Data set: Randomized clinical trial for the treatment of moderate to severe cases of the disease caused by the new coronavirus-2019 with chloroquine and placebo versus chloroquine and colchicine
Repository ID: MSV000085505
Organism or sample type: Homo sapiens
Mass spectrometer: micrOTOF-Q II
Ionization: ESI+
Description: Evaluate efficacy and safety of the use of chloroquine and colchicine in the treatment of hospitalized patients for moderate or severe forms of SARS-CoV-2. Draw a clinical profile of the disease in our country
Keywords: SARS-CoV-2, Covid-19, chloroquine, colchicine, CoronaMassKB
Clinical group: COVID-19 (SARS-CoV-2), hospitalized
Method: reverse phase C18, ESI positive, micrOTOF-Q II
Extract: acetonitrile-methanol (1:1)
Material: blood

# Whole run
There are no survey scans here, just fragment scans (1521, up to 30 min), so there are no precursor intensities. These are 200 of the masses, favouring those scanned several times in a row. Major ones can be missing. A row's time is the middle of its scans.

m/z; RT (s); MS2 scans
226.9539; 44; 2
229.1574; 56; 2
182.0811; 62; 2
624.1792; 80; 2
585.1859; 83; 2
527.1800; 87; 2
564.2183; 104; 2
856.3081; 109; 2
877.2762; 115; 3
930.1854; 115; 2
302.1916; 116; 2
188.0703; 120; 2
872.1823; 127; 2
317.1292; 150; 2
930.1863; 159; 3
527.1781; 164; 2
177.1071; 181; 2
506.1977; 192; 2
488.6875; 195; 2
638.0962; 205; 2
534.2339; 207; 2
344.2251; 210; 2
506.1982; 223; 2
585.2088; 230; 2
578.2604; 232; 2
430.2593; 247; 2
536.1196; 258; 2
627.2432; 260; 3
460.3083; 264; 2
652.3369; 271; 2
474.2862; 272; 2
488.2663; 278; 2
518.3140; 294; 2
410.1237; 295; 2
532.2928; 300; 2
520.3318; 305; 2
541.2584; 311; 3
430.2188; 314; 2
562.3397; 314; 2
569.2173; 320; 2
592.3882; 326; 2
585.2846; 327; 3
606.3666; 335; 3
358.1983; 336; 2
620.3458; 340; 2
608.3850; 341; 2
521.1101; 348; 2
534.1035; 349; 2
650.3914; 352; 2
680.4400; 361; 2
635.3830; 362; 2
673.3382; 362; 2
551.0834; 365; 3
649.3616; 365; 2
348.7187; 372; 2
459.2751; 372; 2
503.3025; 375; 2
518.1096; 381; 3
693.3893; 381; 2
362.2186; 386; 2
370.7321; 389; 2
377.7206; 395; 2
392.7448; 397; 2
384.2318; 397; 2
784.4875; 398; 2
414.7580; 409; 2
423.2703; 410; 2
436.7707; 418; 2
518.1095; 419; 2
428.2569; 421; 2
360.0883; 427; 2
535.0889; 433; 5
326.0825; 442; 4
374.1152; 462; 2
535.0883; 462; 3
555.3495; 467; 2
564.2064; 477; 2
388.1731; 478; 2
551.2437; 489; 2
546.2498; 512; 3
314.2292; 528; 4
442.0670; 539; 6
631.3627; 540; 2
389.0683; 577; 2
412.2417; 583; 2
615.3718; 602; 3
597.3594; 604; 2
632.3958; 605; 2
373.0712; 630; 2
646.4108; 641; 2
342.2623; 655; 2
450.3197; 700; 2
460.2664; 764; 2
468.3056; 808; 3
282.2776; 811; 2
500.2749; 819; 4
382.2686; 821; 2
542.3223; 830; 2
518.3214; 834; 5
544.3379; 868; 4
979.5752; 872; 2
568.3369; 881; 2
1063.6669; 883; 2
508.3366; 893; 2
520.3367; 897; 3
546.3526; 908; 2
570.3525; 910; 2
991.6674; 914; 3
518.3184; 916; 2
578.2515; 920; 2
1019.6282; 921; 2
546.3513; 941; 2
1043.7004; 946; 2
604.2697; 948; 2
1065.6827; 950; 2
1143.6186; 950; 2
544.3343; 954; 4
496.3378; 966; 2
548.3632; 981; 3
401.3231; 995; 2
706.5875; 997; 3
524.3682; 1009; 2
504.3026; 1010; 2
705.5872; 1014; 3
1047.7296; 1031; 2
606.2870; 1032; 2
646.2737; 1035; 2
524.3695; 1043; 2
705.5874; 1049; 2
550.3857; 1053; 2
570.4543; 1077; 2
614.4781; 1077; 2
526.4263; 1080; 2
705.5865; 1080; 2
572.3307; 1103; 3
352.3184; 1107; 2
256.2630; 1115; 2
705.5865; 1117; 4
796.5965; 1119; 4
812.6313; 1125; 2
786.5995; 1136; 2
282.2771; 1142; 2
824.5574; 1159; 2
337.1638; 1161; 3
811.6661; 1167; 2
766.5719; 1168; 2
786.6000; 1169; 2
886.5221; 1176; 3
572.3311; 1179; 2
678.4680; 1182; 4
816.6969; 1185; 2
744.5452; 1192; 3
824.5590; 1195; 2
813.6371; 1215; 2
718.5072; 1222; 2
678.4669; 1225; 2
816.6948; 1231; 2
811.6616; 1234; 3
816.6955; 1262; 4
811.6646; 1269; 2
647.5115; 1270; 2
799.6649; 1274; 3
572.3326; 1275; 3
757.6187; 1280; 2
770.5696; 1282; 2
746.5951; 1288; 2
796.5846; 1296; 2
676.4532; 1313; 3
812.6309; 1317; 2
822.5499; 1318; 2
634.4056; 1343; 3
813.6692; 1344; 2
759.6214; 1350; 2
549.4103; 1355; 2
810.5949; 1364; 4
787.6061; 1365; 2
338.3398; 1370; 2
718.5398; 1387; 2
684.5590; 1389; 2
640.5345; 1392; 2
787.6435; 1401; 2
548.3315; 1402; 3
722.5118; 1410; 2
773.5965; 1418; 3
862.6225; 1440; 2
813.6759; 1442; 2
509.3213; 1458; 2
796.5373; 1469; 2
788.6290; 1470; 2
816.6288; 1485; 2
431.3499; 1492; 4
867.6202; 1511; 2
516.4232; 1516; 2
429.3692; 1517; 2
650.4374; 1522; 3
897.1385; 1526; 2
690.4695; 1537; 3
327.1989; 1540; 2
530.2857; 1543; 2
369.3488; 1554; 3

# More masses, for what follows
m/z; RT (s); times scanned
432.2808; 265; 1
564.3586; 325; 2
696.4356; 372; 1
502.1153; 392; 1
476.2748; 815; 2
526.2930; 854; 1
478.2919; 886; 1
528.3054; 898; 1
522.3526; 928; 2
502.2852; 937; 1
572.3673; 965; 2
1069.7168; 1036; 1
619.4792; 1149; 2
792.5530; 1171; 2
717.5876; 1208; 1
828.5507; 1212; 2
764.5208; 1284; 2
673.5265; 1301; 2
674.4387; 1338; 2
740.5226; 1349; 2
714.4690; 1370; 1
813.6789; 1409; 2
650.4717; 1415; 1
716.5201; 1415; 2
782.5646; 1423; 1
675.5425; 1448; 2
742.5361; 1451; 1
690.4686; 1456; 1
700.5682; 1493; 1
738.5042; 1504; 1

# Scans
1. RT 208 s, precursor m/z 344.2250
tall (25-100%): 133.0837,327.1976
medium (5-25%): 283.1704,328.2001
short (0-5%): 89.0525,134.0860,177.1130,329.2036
[M+NH4]+ of C14H30O8, probably heptaethylene glycol, OCCOCCOCCOCCOCCOCCOCCO. This scan alone may not settle the call.
Peak assignments:
m/z 327.1976 C14H31O8+
Possible structures for C14H30O8 [M+NH4]+ (probability):
heptaethylene glycol, OCCOCCOCCOCCOCCOCCOCCO: 90%
not listed: 10%

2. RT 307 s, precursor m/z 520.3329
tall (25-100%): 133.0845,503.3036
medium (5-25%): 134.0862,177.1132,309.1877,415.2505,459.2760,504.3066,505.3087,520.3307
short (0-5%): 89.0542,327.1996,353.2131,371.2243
[M+NH4]+ of C22H46O12, probably undecaethylene glycol, OCCOCCOCCOCCOCCOCCOCCOCCOCCOCCOCCO. Class: Organooxygen compounds.
Peak assignments:
m/z 520.3307 precursor
m/z 503.3036 C22H47O12+
m/z 459.2760 C20H43O11+ from *OCCOCCOCCOCCOCCOCCOCCOCCOCCOCCO
m/z 415.2505 C18H39O10+ from *OCCOCCOCCOCCOCCOCCOCCOCCOCCO
m/z 371.2243 C16H35O9+ from *OCCOCCOCCOCCOCCOCCOCCOCCO
m/z 177.1132 C8H17O4+ from *CCOCCOCCOCCO
m/z 133.0845 C6H13O3+ from *CCOCCOCCO
Possible structures for C22H46O12 [M+NH4]+ (probability):
undecaethylene glycol, OCCOCCOCCOCCOCCOCCOCCOCCOCCOCCOCCO: 84%
not listed: 16%

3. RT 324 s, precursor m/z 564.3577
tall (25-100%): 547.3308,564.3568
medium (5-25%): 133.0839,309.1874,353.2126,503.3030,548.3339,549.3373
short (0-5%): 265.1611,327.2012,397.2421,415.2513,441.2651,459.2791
[M+NH4]+ of C24H50O13, probably dodecaethylene glycol, OCCOCCOCCOCCOCCOCCOCCOCCOCCOCCOCCOCCO. Class: Organooxygen compounds.
Peak assignments:
m/z 564.3568 precursor
m/z 547.3308 C24H51O13+
m/z 503.3030 C22H47O12+ from *OCCOCCOCCOCCOCCOCCOCCOCCOCCOCCOCCO
m/z 459.2791 C20H43O11+ from *OCCOCCOCCOCCOCCOCCOCCOCCOCCOCCO
m/z 309.1874 C14H29O7+ from *CCOCCOCCOCCOCCOCCOCCO
m/z 133.0839 C6H13O3+ from *CCOCCOCCO
Possible structures for C24H50O13 [M+NH4]+ (probability):
dodecaethylene glycol, OCCOCCOCCOCCOCCOCCOCCOCCOCCOCCOCCOCCO: 81%
not listed: 19%

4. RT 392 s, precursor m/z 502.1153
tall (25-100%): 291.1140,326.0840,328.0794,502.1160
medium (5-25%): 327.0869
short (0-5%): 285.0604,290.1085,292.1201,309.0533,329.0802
[M+H]+ of C24H21ClFN3O6; best candidate, uncertain: Cc1n2c(c[n+]1C1OC(C(=O)[O-])C(O)C(O)C1O)CN=C(c1ccccc1F)c1cc(Cl)ccc1-2. Class: Benzodiazepines.
Peak assignments:
m/z 502.1160 precursor
m/z 328.0794 C17H14NO6+
m/z 326.0840 C18H14ClFN3+
Possible structures for C24H21ClFN3O6 [M+H]+ (probability):
Cc1n2c(c[n+]1C1OC(C(=O)[O-])C(O)C(O)C1O)CN=C(c1ccccc1F)c1cc(Cl)ccc1-2: 68%
not listed: 32%

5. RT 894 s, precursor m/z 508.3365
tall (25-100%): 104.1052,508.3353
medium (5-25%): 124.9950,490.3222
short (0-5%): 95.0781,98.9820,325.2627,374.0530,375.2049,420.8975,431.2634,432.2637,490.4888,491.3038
A weak lead: LPC 17:1, C25H50NO7P, [M+H]+.

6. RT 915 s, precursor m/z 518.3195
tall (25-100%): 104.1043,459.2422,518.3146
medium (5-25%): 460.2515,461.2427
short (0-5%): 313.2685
Likely the lipid LPC 16:0 (C24H50NO7P, [M+Na]+). This scan alone may not settle the call.
Peak assignments:
m/z 518.3146 precursor
m/z 459.2422 C21H41NaO7P+

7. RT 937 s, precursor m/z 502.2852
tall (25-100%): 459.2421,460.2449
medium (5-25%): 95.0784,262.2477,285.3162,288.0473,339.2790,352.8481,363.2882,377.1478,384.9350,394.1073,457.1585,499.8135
A weak lead: LPE 18:1, C23H46NO7P, [M+Na]+.
Peak assignments:
m/z 459.2421 C21H41NaO7P+
m/z 285.3162 C19H41O+
m/z 262.2477 C16H33NNa+

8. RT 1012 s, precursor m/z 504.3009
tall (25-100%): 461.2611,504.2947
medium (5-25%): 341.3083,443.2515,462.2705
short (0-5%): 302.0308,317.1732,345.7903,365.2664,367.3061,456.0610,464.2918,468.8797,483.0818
A weak lead: LPE 18:0, C23H48NO7P, [M+Na]+.
Peak assignments:
m/z 461.2611 C21H43NaO7P+
m/z 443.2515 C21H41NaO6P+

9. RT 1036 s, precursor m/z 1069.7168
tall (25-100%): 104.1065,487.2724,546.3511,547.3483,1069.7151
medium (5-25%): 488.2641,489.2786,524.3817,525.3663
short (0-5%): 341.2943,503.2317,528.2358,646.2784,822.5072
A weak lead: LPC 18:0, C26H54NO7P, [2M+Na]+. Another ion of the same compound would help confirm this.
Peak assignments:
m/z 1069.7151 precursor
m/z 104.1065 C5H14NO+

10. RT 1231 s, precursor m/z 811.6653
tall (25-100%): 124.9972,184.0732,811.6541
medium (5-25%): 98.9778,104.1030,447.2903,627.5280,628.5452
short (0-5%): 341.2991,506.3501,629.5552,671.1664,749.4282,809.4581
Level 3: SM 42:3;O2 | C47H91N2O6P | [M+H]+.
Peak assignments:
m/z 124.9972 C4HN2O3+

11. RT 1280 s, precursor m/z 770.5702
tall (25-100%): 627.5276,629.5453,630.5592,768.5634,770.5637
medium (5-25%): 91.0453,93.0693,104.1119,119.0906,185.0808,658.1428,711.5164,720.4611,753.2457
Fragments are those of a phosphatidylethanolamine. Mass fits PE 38:3, C43H80NO8P, as [M+H]+.
Peak assignments:
m/z 770.5637 precursor
m/z 629.5453 C41H73O4+
m/z 185.0808 C9H13O4+
m/z 93.0693 C7H9+

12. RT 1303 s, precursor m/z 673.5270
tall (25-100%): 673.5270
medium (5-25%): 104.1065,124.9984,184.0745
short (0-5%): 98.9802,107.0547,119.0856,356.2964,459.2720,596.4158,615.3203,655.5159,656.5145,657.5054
Level 3: SM 32:2;O2 | C37H73N2O6P | [M+H]+. Sum composition; the individual chains are not resolved.
Peak assignments:
m/z 673.5270 precursor
m/z 655.5159 C37H72N2O5P+
m/z 356.2964 C24H38NO+
m/z 119.0856 C9H11+
m/z 104.1065 C5H14NO+

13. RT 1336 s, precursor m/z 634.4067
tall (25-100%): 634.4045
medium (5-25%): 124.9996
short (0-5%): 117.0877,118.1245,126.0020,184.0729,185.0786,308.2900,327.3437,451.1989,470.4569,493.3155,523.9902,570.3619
A weak lead: PS 26:0, C32H62NO10P, [M+H-H2O]+.

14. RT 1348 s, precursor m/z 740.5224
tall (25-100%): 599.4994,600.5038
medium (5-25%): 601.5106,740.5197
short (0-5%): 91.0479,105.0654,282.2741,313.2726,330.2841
Fragments are those of a phosphatidylethanolamine. Mass fits PE 36:4, C41H74NO8P, as [M+H]+.
Peak assignments:
m/z 740.5197 precursor
m/z 599.4994 C39H67O4+
m/z 313.2726 C19H37O3+

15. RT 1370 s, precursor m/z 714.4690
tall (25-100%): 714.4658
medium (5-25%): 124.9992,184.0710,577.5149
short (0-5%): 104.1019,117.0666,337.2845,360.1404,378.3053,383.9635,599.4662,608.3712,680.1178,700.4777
A weak lead: PS 32:2, C38H70NO10P, [M+H-H2O]+.
Peak assignments:
m/z 714.4658 precursor
m/z 577.5149 C37H69O4+
m/z 184.0710 C5H15NO4P+
m/z 124.9992 C2H6O4P+

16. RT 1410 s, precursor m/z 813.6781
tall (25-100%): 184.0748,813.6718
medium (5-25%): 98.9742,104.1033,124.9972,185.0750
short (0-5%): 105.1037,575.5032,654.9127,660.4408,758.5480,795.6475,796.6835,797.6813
sphingomyelin; SM 42:2;O2; C47H93N2O6P; [M+H]+.
Peak assignments:
m/z 184.0748 C12H10NO+
m/z 124.9972 C4HN2O3+

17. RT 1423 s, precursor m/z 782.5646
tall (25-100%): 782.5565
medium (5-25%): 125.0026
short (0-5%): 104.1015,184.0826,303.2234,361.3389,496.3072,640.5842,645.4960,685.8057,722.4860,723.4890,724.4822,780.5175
A weak lead: PC 34:1, C42H82NO8P, [M+Na]+.
Peak assignments:
m/z 782.5565 precursor
m/z 724.4822 C38H72NNaO8P+
m/z 723.4890 C39H73NaO8P+

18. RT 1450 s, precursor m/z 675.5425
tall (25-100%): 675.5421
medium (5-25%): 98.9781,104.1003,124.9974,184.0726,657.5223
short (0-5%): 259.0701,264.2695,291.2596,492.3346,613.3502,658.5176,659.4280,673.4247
Level 3: SM 32:1;O2 | C37H75N2O6P | [M+H]+.
Peak assignments:
m/z 675.5421 precursor
m/z 658.5176 C37H73NO6P+
m/z 264.2695 C18H34N+
m/z 184.0726 C5H15NO4P+
m/z 124.9974 C4HN2O3+

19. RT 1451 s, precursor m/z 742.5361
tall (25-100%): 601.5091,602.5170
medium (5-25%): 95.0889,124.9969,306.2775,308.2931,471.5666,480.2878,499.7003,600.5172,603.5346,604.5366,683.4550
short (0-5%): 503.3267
PE 36:3, C41H76NO8P, [M+H]+; phosphatidylethanolamine by its class-specific fragments.
Peak assignments:
m/z 603.5346 C39H71O4+
m/z 308.2931 C20H38NO+
m/z 306.2775 C20H36NO+

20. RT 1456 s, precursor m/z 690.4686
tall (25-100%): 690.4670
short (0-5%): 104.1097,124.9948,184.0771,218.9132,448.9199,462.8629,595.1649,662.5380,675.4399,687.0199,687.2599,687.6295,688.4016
A weak lead: PS O-30:2, C36H68NO9P, [M+H]+.

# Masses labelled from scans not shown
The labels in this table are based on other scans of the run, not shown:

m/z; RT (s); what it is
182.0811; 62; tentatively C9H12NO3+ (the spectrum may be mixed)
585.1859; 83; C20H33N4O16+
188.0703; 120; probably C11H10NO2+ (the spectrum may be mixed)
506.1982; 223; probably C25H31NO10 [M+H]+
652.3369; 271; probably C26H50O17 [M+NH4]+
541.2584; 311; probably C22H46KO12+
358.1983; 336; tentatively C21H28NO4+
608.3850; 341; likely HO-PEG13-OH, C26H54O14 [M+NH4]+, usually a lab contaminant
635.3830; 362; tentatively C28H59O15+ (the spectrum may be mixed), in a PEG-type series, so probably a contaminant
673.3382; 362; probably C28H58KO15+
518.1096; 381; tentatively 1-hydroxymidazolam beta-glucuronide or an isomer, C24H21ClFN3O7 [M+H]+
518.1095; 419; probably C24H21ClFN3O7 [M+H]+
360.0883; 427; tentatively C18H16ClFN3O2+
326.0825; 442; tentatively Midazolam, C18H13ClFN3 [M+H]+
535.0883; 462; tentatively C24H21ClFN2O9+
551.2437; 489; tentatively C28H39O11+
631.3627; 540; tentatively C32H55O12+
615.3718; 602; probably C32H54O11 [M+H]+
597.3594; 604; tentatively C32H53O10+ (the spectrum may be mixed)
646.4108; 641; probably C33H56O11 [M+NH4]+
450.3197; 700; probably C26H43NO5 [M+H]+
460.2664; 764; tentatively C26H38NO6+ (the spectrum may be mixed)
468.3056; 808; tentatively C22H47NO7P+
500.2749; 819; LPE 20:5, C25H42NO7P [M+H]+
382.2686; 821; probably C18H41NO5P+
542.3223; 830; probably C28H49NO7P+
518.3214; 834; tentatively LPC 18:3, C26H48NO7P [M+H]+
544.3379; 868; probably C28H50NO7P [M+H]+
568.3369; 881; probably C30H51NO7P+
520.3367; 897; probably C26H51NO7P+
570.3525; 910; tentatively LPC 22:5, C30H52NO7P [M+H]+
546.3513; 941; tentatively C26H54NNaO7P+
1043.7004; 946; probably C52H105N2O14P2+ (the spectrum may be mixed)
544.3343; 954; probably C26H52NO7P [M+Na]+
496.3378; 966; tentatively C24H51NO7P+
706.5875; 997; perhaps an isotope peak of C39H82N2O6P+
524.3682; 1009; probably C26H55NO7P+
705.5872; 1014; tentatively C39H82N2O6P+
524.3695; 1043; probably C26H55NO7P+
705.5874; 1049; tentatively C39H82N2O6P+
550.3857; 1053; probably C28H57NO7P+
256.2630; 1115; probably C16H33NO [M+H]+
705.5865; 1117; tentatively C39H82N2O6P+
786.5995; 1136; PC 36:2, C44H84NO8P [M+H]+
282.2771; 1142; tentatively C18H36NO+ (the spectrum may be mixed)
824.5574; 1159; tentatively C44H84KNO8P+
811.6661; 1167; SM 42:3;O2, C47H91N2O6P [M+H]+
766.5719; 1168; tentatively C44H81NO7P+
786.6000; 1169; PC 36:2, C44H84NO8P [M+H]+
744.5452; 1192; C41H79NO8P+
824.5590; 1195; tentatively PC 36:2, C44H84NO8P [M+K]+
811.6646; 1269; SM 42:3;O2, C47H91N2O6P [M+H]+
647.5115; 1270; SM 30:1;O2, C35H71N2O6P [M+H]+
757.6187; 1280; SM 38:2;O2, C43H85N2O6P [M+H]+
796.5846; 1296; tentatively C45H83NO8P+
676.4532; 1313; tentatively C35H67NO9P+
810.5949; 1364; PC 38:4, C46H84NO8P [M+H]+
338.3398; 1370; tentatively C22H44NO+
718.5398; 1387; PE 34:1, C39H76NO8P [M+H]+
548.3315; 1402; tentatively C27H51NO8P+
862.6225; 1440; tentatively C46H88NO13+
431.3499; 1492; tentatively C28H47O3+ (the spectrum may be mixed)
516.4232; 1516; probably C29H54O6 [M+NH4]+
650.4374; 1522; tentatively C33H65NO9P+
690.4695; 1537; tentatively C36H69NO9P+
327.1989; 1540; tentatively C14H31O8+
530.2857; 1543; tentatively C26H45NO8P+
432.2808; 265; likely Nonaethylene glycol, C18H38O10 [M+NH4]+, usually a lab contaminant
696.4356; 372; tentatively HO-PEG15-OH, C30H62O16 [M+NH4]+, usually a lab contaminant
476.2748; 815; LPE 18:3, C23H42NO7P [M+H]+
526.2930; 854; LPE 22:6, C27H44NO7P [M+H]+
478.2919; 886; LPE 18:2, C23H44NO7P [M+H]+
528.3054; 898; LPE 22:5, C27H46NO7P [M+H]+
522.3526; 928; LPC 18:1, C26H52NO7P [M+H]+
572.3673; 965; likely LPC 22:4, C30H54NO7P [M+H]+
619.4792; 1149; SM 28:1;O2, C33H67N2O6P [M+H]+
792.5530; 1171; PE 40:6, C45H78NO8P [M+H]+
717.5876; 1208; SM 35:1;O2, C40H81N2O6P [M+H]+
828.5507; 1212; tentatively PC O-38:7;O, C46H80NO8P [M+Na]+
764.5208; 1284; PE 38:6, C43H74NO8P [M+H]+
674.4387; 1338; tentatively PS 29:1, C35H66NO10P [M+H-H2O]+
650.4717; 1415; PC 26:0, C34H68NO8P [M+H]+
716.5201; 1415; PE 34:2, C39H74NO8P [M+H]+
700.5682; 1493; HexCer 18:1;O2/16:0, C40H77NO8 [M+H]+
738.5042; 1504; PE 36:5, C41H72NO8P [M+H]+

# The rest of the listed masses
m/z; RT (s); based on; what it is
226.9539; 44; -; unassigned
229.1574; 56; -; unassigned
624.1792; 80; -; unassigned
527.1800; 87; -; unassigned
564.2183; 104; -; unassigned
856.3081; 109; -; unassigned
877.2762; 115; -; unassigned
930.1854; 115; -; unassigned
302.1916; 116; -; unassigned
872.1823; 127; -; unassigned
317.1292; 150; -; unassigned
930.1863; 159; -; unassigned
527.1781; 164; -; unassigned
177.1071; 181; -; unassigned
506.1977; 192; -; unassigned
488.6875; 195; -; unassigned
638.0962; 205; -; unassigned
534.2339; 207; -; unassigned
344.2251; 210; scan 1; likely heptaethylene glycol, C14H30O8 [M+NH4]+, usually a lab contaminant
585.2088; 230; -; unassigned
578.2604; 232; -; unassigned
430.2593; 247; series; probably an ethoxylated polymer, one of a series 44.026 Da apart in neutral mass
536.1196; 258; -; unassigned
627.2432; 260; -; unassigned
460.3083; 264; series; probably an ethoxylated polymer, one of a series 44.026 Da apart in neutral mass
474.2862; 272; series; probably an ethoxylated polymer, one of a series 44.026 Da apart in neutral mass
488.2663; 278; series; probably an ethoxylated polymer, one of a series 44.026 Da apart in neutral mass
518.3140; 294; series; probably an ethoxylated polymer, one of a series 44.026 Da apart in neutral mass
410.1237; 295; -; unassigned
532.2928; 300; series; probably an ethoxylated polymer, one of a series 44.026 Da apart in neutral mass
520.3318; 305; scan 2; likely undecaethylene glycol, C22H46O12 [M+NH4]+, usually a lab contaminant
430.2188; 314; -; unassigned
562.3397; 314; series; probably an ethoxylated polymer, one of a series 44.026 Da apart in neutral mass
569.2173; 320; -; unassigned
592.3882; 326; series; probably an ethoxylated polymer, one of a series 44.026 Da apart in neutral mass
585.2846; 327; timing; probably [M+K]+ of the molecule that gives 564.3586 (likely dodecaethylene glycol), usually a lab contaminant
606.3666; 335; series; probably an ethoxylated polymer, one of a series 44.026 Da apart in neutral mass
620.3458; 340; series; probably an ethoxylated polymer, one of a series 44.026 Da apart in neutral mass
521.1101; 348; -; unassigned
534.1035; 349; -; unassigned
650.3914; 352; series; probably an ethoxylated polymer, one of a series 44.026 Da apart in neutral mass
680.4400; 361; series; probably an ethoxylated polymer, one of a series 44.026 Da apart in neutral mass
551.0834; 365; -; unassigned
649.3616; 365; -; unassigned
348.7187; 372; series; probably an ethoxylated polymer, one of a series 44.026 Da apart in neutral mass
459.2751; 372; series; probably an ethoxylated polymer, one of a series 44.026 Da apart in neutral mass
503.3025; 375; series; probably an ethoxylated polymer, one of a series 44.026 Da apart in neutral mass
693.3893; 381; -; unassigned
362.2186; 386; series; probably an ethoxylated polymer, one of a series 44.026 Da apart in neutral mass
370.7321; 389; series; probably an ethoxylated polymer, one of a series 44.026 Da apart in neutral mass
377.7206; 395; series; probably an ethoxylated polymer, one of a series 44.026 Da apart in neutral mass
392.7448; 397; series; probably an ethoxylated polymer, one of a series 44.026 Da apart in neutral mass
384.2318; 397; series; probably an ethoxylated polymer, one of a series 44.026 Da apart in neutral mass
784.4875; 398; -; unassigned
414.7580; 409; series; probably an ethoxylated polymer, one of a series 44.026 Da apart in neutral mass
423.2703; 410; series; probably an ethoxylated polymer, one of a series 44.026 Da apart in neutral mass
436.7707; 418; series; probably an ethoxylated polymer, one of a series 44.026 Da apart in neutral mass
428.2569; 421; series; probably an ethoxylated polymer, one of a series 44.026 Da apart in neutral mass
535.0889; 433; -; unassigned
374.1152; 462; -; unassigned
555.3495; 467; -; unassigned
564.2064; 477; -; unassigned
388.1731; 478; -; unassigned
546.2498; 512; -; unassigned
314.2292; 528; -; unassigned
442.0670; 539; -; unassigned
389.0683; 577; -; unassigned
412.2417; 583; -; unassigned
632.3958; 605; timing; probably [M+NH4]+ of the molecule that gives 615.3718 (C32H54O11)
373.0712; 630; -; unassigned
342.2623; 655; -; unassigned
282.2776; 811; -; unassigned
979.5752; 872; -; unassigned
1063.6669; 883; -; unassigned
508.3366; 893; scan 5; tentatively LPC 17:1, C25H50NO7P [M+H]+, often an added standard
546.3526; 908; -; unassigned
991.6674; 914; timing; probably [2M+H]+ of the molecule that gives 518.3184 (likely LPC 16:0)
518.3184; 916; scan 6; likely LPC 16:0, C24H50NO7P [M+Na]+
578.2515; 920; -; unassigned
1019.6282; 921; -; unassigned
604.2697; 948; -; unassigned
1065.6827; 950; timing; probably [2M+Na]+ of the molecule that gives 544.3343 (C26H52NO7P)
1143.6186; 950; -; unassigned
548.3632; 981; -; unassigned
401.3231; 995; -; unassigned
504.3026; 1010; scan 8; tentatively LPE 18:0, C23H48NO7P [M+Na]+
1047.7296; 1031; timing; probably [2M+H]+ of the molecule that gives 1069.7168 (tentatively LPC 18:0)
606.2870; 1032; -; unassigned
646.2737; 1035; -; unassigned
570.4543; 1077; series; probably an ethoxylated polymer, one of a series 44.026 Da apart in neutral mass
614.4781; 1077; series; probably an ethoxylated polymer, one of a series 44.026 Da apart in neutral mass
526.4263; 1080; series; probably an ethoxylated polymer, one of a series 44.026 Da apart in neutral mass
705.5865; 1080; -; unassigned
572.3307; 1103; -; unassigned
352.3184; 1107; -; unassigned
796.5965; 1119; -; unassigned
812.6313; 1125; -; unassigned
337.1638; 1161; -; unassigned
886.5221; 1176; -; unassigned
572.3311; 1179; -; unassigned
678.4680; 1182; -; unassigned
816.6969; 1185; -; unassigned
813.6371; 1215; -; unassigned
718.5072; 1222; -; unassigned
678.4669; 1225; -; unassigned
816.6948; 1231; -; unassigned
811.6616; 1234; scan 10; SM 42:3;O2, C47H91N2O6P [M+H]+
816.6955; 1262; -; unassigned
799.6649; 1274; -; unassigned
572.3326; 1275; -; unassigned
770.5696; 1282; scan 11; PE 38:3, C43H80NO8P [M+H]+
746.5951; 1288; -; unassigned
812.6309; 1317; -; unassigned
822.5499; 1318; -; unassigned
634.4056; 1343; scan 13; tentatively PS 26:0, C32H62NO10P [M+H-H2O]+
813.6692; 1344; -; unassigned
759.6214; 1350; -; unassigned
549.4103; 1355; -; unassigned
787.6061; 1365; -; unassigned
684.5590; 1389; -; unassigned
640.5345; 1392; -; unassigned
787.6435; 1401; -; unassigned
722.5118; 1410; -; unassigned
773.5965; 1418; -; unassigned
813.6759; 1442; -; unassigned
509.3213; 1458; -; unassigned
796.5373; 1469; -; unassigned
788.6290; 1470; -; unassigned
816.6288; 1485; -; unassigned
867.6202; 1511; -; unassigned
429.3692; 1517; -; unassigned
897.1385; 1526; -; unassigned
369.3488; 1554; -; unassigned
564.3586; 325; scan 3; likely dodecaethylene glycol, C24H50O13 [M+NH4]+, usually a lab contaminant
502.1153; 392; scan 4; tentatively Cc1n2c(c[n+]1C1OC(C(=O)[O-])C(O)C(O)C1O)CN=C(c1ccccc1F)c1cc(Cl)ccc1-2, C24H21ClFN3O6 [M+H]+
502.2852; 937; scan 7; tentatively LPE 18:1, C23H46NO7P [M+Na]+
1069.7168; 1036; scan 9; tentatively LPC 18:0, C26H54NO7P [2M+Na]+
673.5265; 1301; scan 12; SM 32:2;O2, C37H73N2O6P [M+H]+
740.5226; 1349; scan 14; PE 36:4, C41H74NO8P [M+H]+
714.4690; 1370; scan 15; tentatively PS 32:2, C38H70NO10P [M+H-H2O]+
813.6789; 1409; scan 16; SM 42:2;O2, C47H93N2O6P [M+H]+
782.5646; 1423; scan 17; tentatively PC 34:1, C42H82NO8P [M+Na]+
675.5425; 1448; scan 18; SM 32:1;O2, C37H75N2O6P [M+H]+
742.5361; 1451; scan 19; PE 36:3, C41H76NO8P [M+H]+
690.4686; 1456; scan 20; tentatively PS O-30:2, C36H68NO9P [M+H]+

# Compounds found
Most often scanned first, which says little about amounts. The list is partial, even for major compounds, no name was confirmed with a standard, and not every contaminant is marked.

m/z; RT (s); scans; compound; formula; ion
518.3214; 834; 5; tentatively LPC 18:3; C26H48NO7P; [M+H]+
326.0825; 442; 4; tentatively Midazolam; C18H13ClFN3; [M+H]+
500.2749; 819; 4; LPE 20:5; C25H42NO7P; [M+H]+
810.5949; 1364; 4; PC 38:4; C46H84NO8P; [M+H]+
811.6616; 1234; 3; SM 42:3;O2; C47H91N2O6P; [M+H]+
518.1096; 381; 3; tentatively 1-hydroxymidazolam beta-glucuronide or an isomer; C24H21ClFN3O7; [M+H]+
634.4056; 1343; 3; tentatively PS 26:0; C32H62NO10P; [M+H-H2O]+
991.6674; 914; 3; likely LPC 16:0; C24H50NO7P; probably [2M+H]+
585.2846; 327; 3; likely dodecaethylene glycol, usually a lab contaminant; C24H50O13; probably [M+K]+
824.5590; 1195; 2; tentatively PC 36:2; C44H84NO8P; [M+K]+
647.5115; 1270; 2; SM 30:1;O2; C35H71N2O6P; [M+H]+
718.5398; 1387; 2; PE 34:1; C39H76NO8P; [M+H]+
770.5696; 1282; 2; PE 38:3; C43H80NO8P; [M+H]+
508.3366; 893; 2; tentatively LPC 17:1, often an added standard; C25H50NO7P; [M+H]+
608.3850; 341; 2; likely HO-PEG13-OH, usually a lab contaminant; C26H54O14; [M+NH4]+
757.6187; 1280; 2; SM 38:2;O2; C43H85N2O6P; [M+H]+
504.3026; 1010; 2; tentatively LPE 18:0; C23H48NO7P; [M+Na]+
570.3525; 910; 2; tentatively LPC 22:5; C30H52NO7P; [M+H]+
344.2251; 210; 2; likely heptaethylene glycol, usually a lab contaminant; C14H30O8; [M+NH4]+
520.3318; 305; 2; likely undecaethylene glycol, usually a lab contaminant; C22H46O12; [M+NH4]+
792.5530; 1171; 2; PE 40:6; C45H78NO8P; [M+H]+
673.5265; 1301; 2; SM 32:2;O2; C37H73N2O6P; [M+H]+
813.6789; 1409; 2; SM 42:2;O2; C47H93N2O6P; [M+H]+
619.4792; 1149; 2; SM 28:1;O2; C33H67N2O6P; [M+H]+
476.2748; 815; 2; LPE 18:3; C23H42NO7P; [M+H]+
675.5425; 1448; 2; SM 32:1;O2; C37H75N2O6P; [M+H]+
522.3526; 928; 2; LPC 18:1; C26H52NO7P; [M+H]+
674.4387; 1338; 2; tentatively PS 29:1; C35H66NO10P; [M+H-H2O]+
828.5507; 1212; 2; tentatively PC O-38:7;O; C46H80NO8P; [M+Na]+
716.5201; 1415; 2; PE 34:2; C39H74NO8P; [M+H]+
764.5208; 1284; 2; PE 38:6; C43H74NO8P; [M+H]+
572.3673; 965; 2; likely LPC 22:4; C30H54NO7P; [M+H]+
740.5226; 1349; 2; PE 36:4; C41H74NO8P; [M+H]+
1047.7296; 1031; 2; tentatively LPC 18:0; C26H54NO7P; probably [2M+H]+
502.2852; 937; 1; tentatively LPE 18:1; C23H46NO7P; [M+Na]+
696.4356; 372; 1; tentatively HO-PEG15-OH, usually a lab contaminant; C30H62O16; [M+NH4]+
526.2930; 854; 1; LPE 22:6; C27H44NO7P; [M+H]+
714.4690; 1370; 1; tentatively PS 32:2; C38H70NO10P; [M+H-H2O]+
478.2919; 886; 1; LPE 18:2; C23H44NO7P; [M+H]+
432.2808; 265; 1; likely Nonaethylene glycol, usually a lab contaminant; C18H38O10; [M+NH4]+
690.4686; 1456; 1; tentatively PS O-30:2; C36H68NO9P; [M+H]+
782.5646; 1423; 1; tentatively PC 34:1; C42H82NO8P; [M+Na]+
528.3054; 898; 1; LPE 22:5; C27H46NO7P; [M+H]+
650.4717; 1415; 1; PC 26:0; C34H68NO8P; [M+H]+
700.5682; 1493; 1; HexCer 18:1;O2/16:0; C40H77NO8; [M+H]+
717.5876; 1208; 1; SM 35:1;O2; C40H81N2O6P; [M+H]+
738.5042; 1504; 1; PE 36:5; C41H72NO8P; [M+H]+
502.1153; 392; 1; tentatively Cc1n2c(c[n+]1C1OC(C(=O)[O-])C(O)C(O)C1O)CN=C(c1ccccc1F)c1cc(Cl)ccc1-2; C24H21ClFN3O6; [M+H]+
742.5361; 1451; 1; PE 36:3; C41H76NO8P; [M+H]+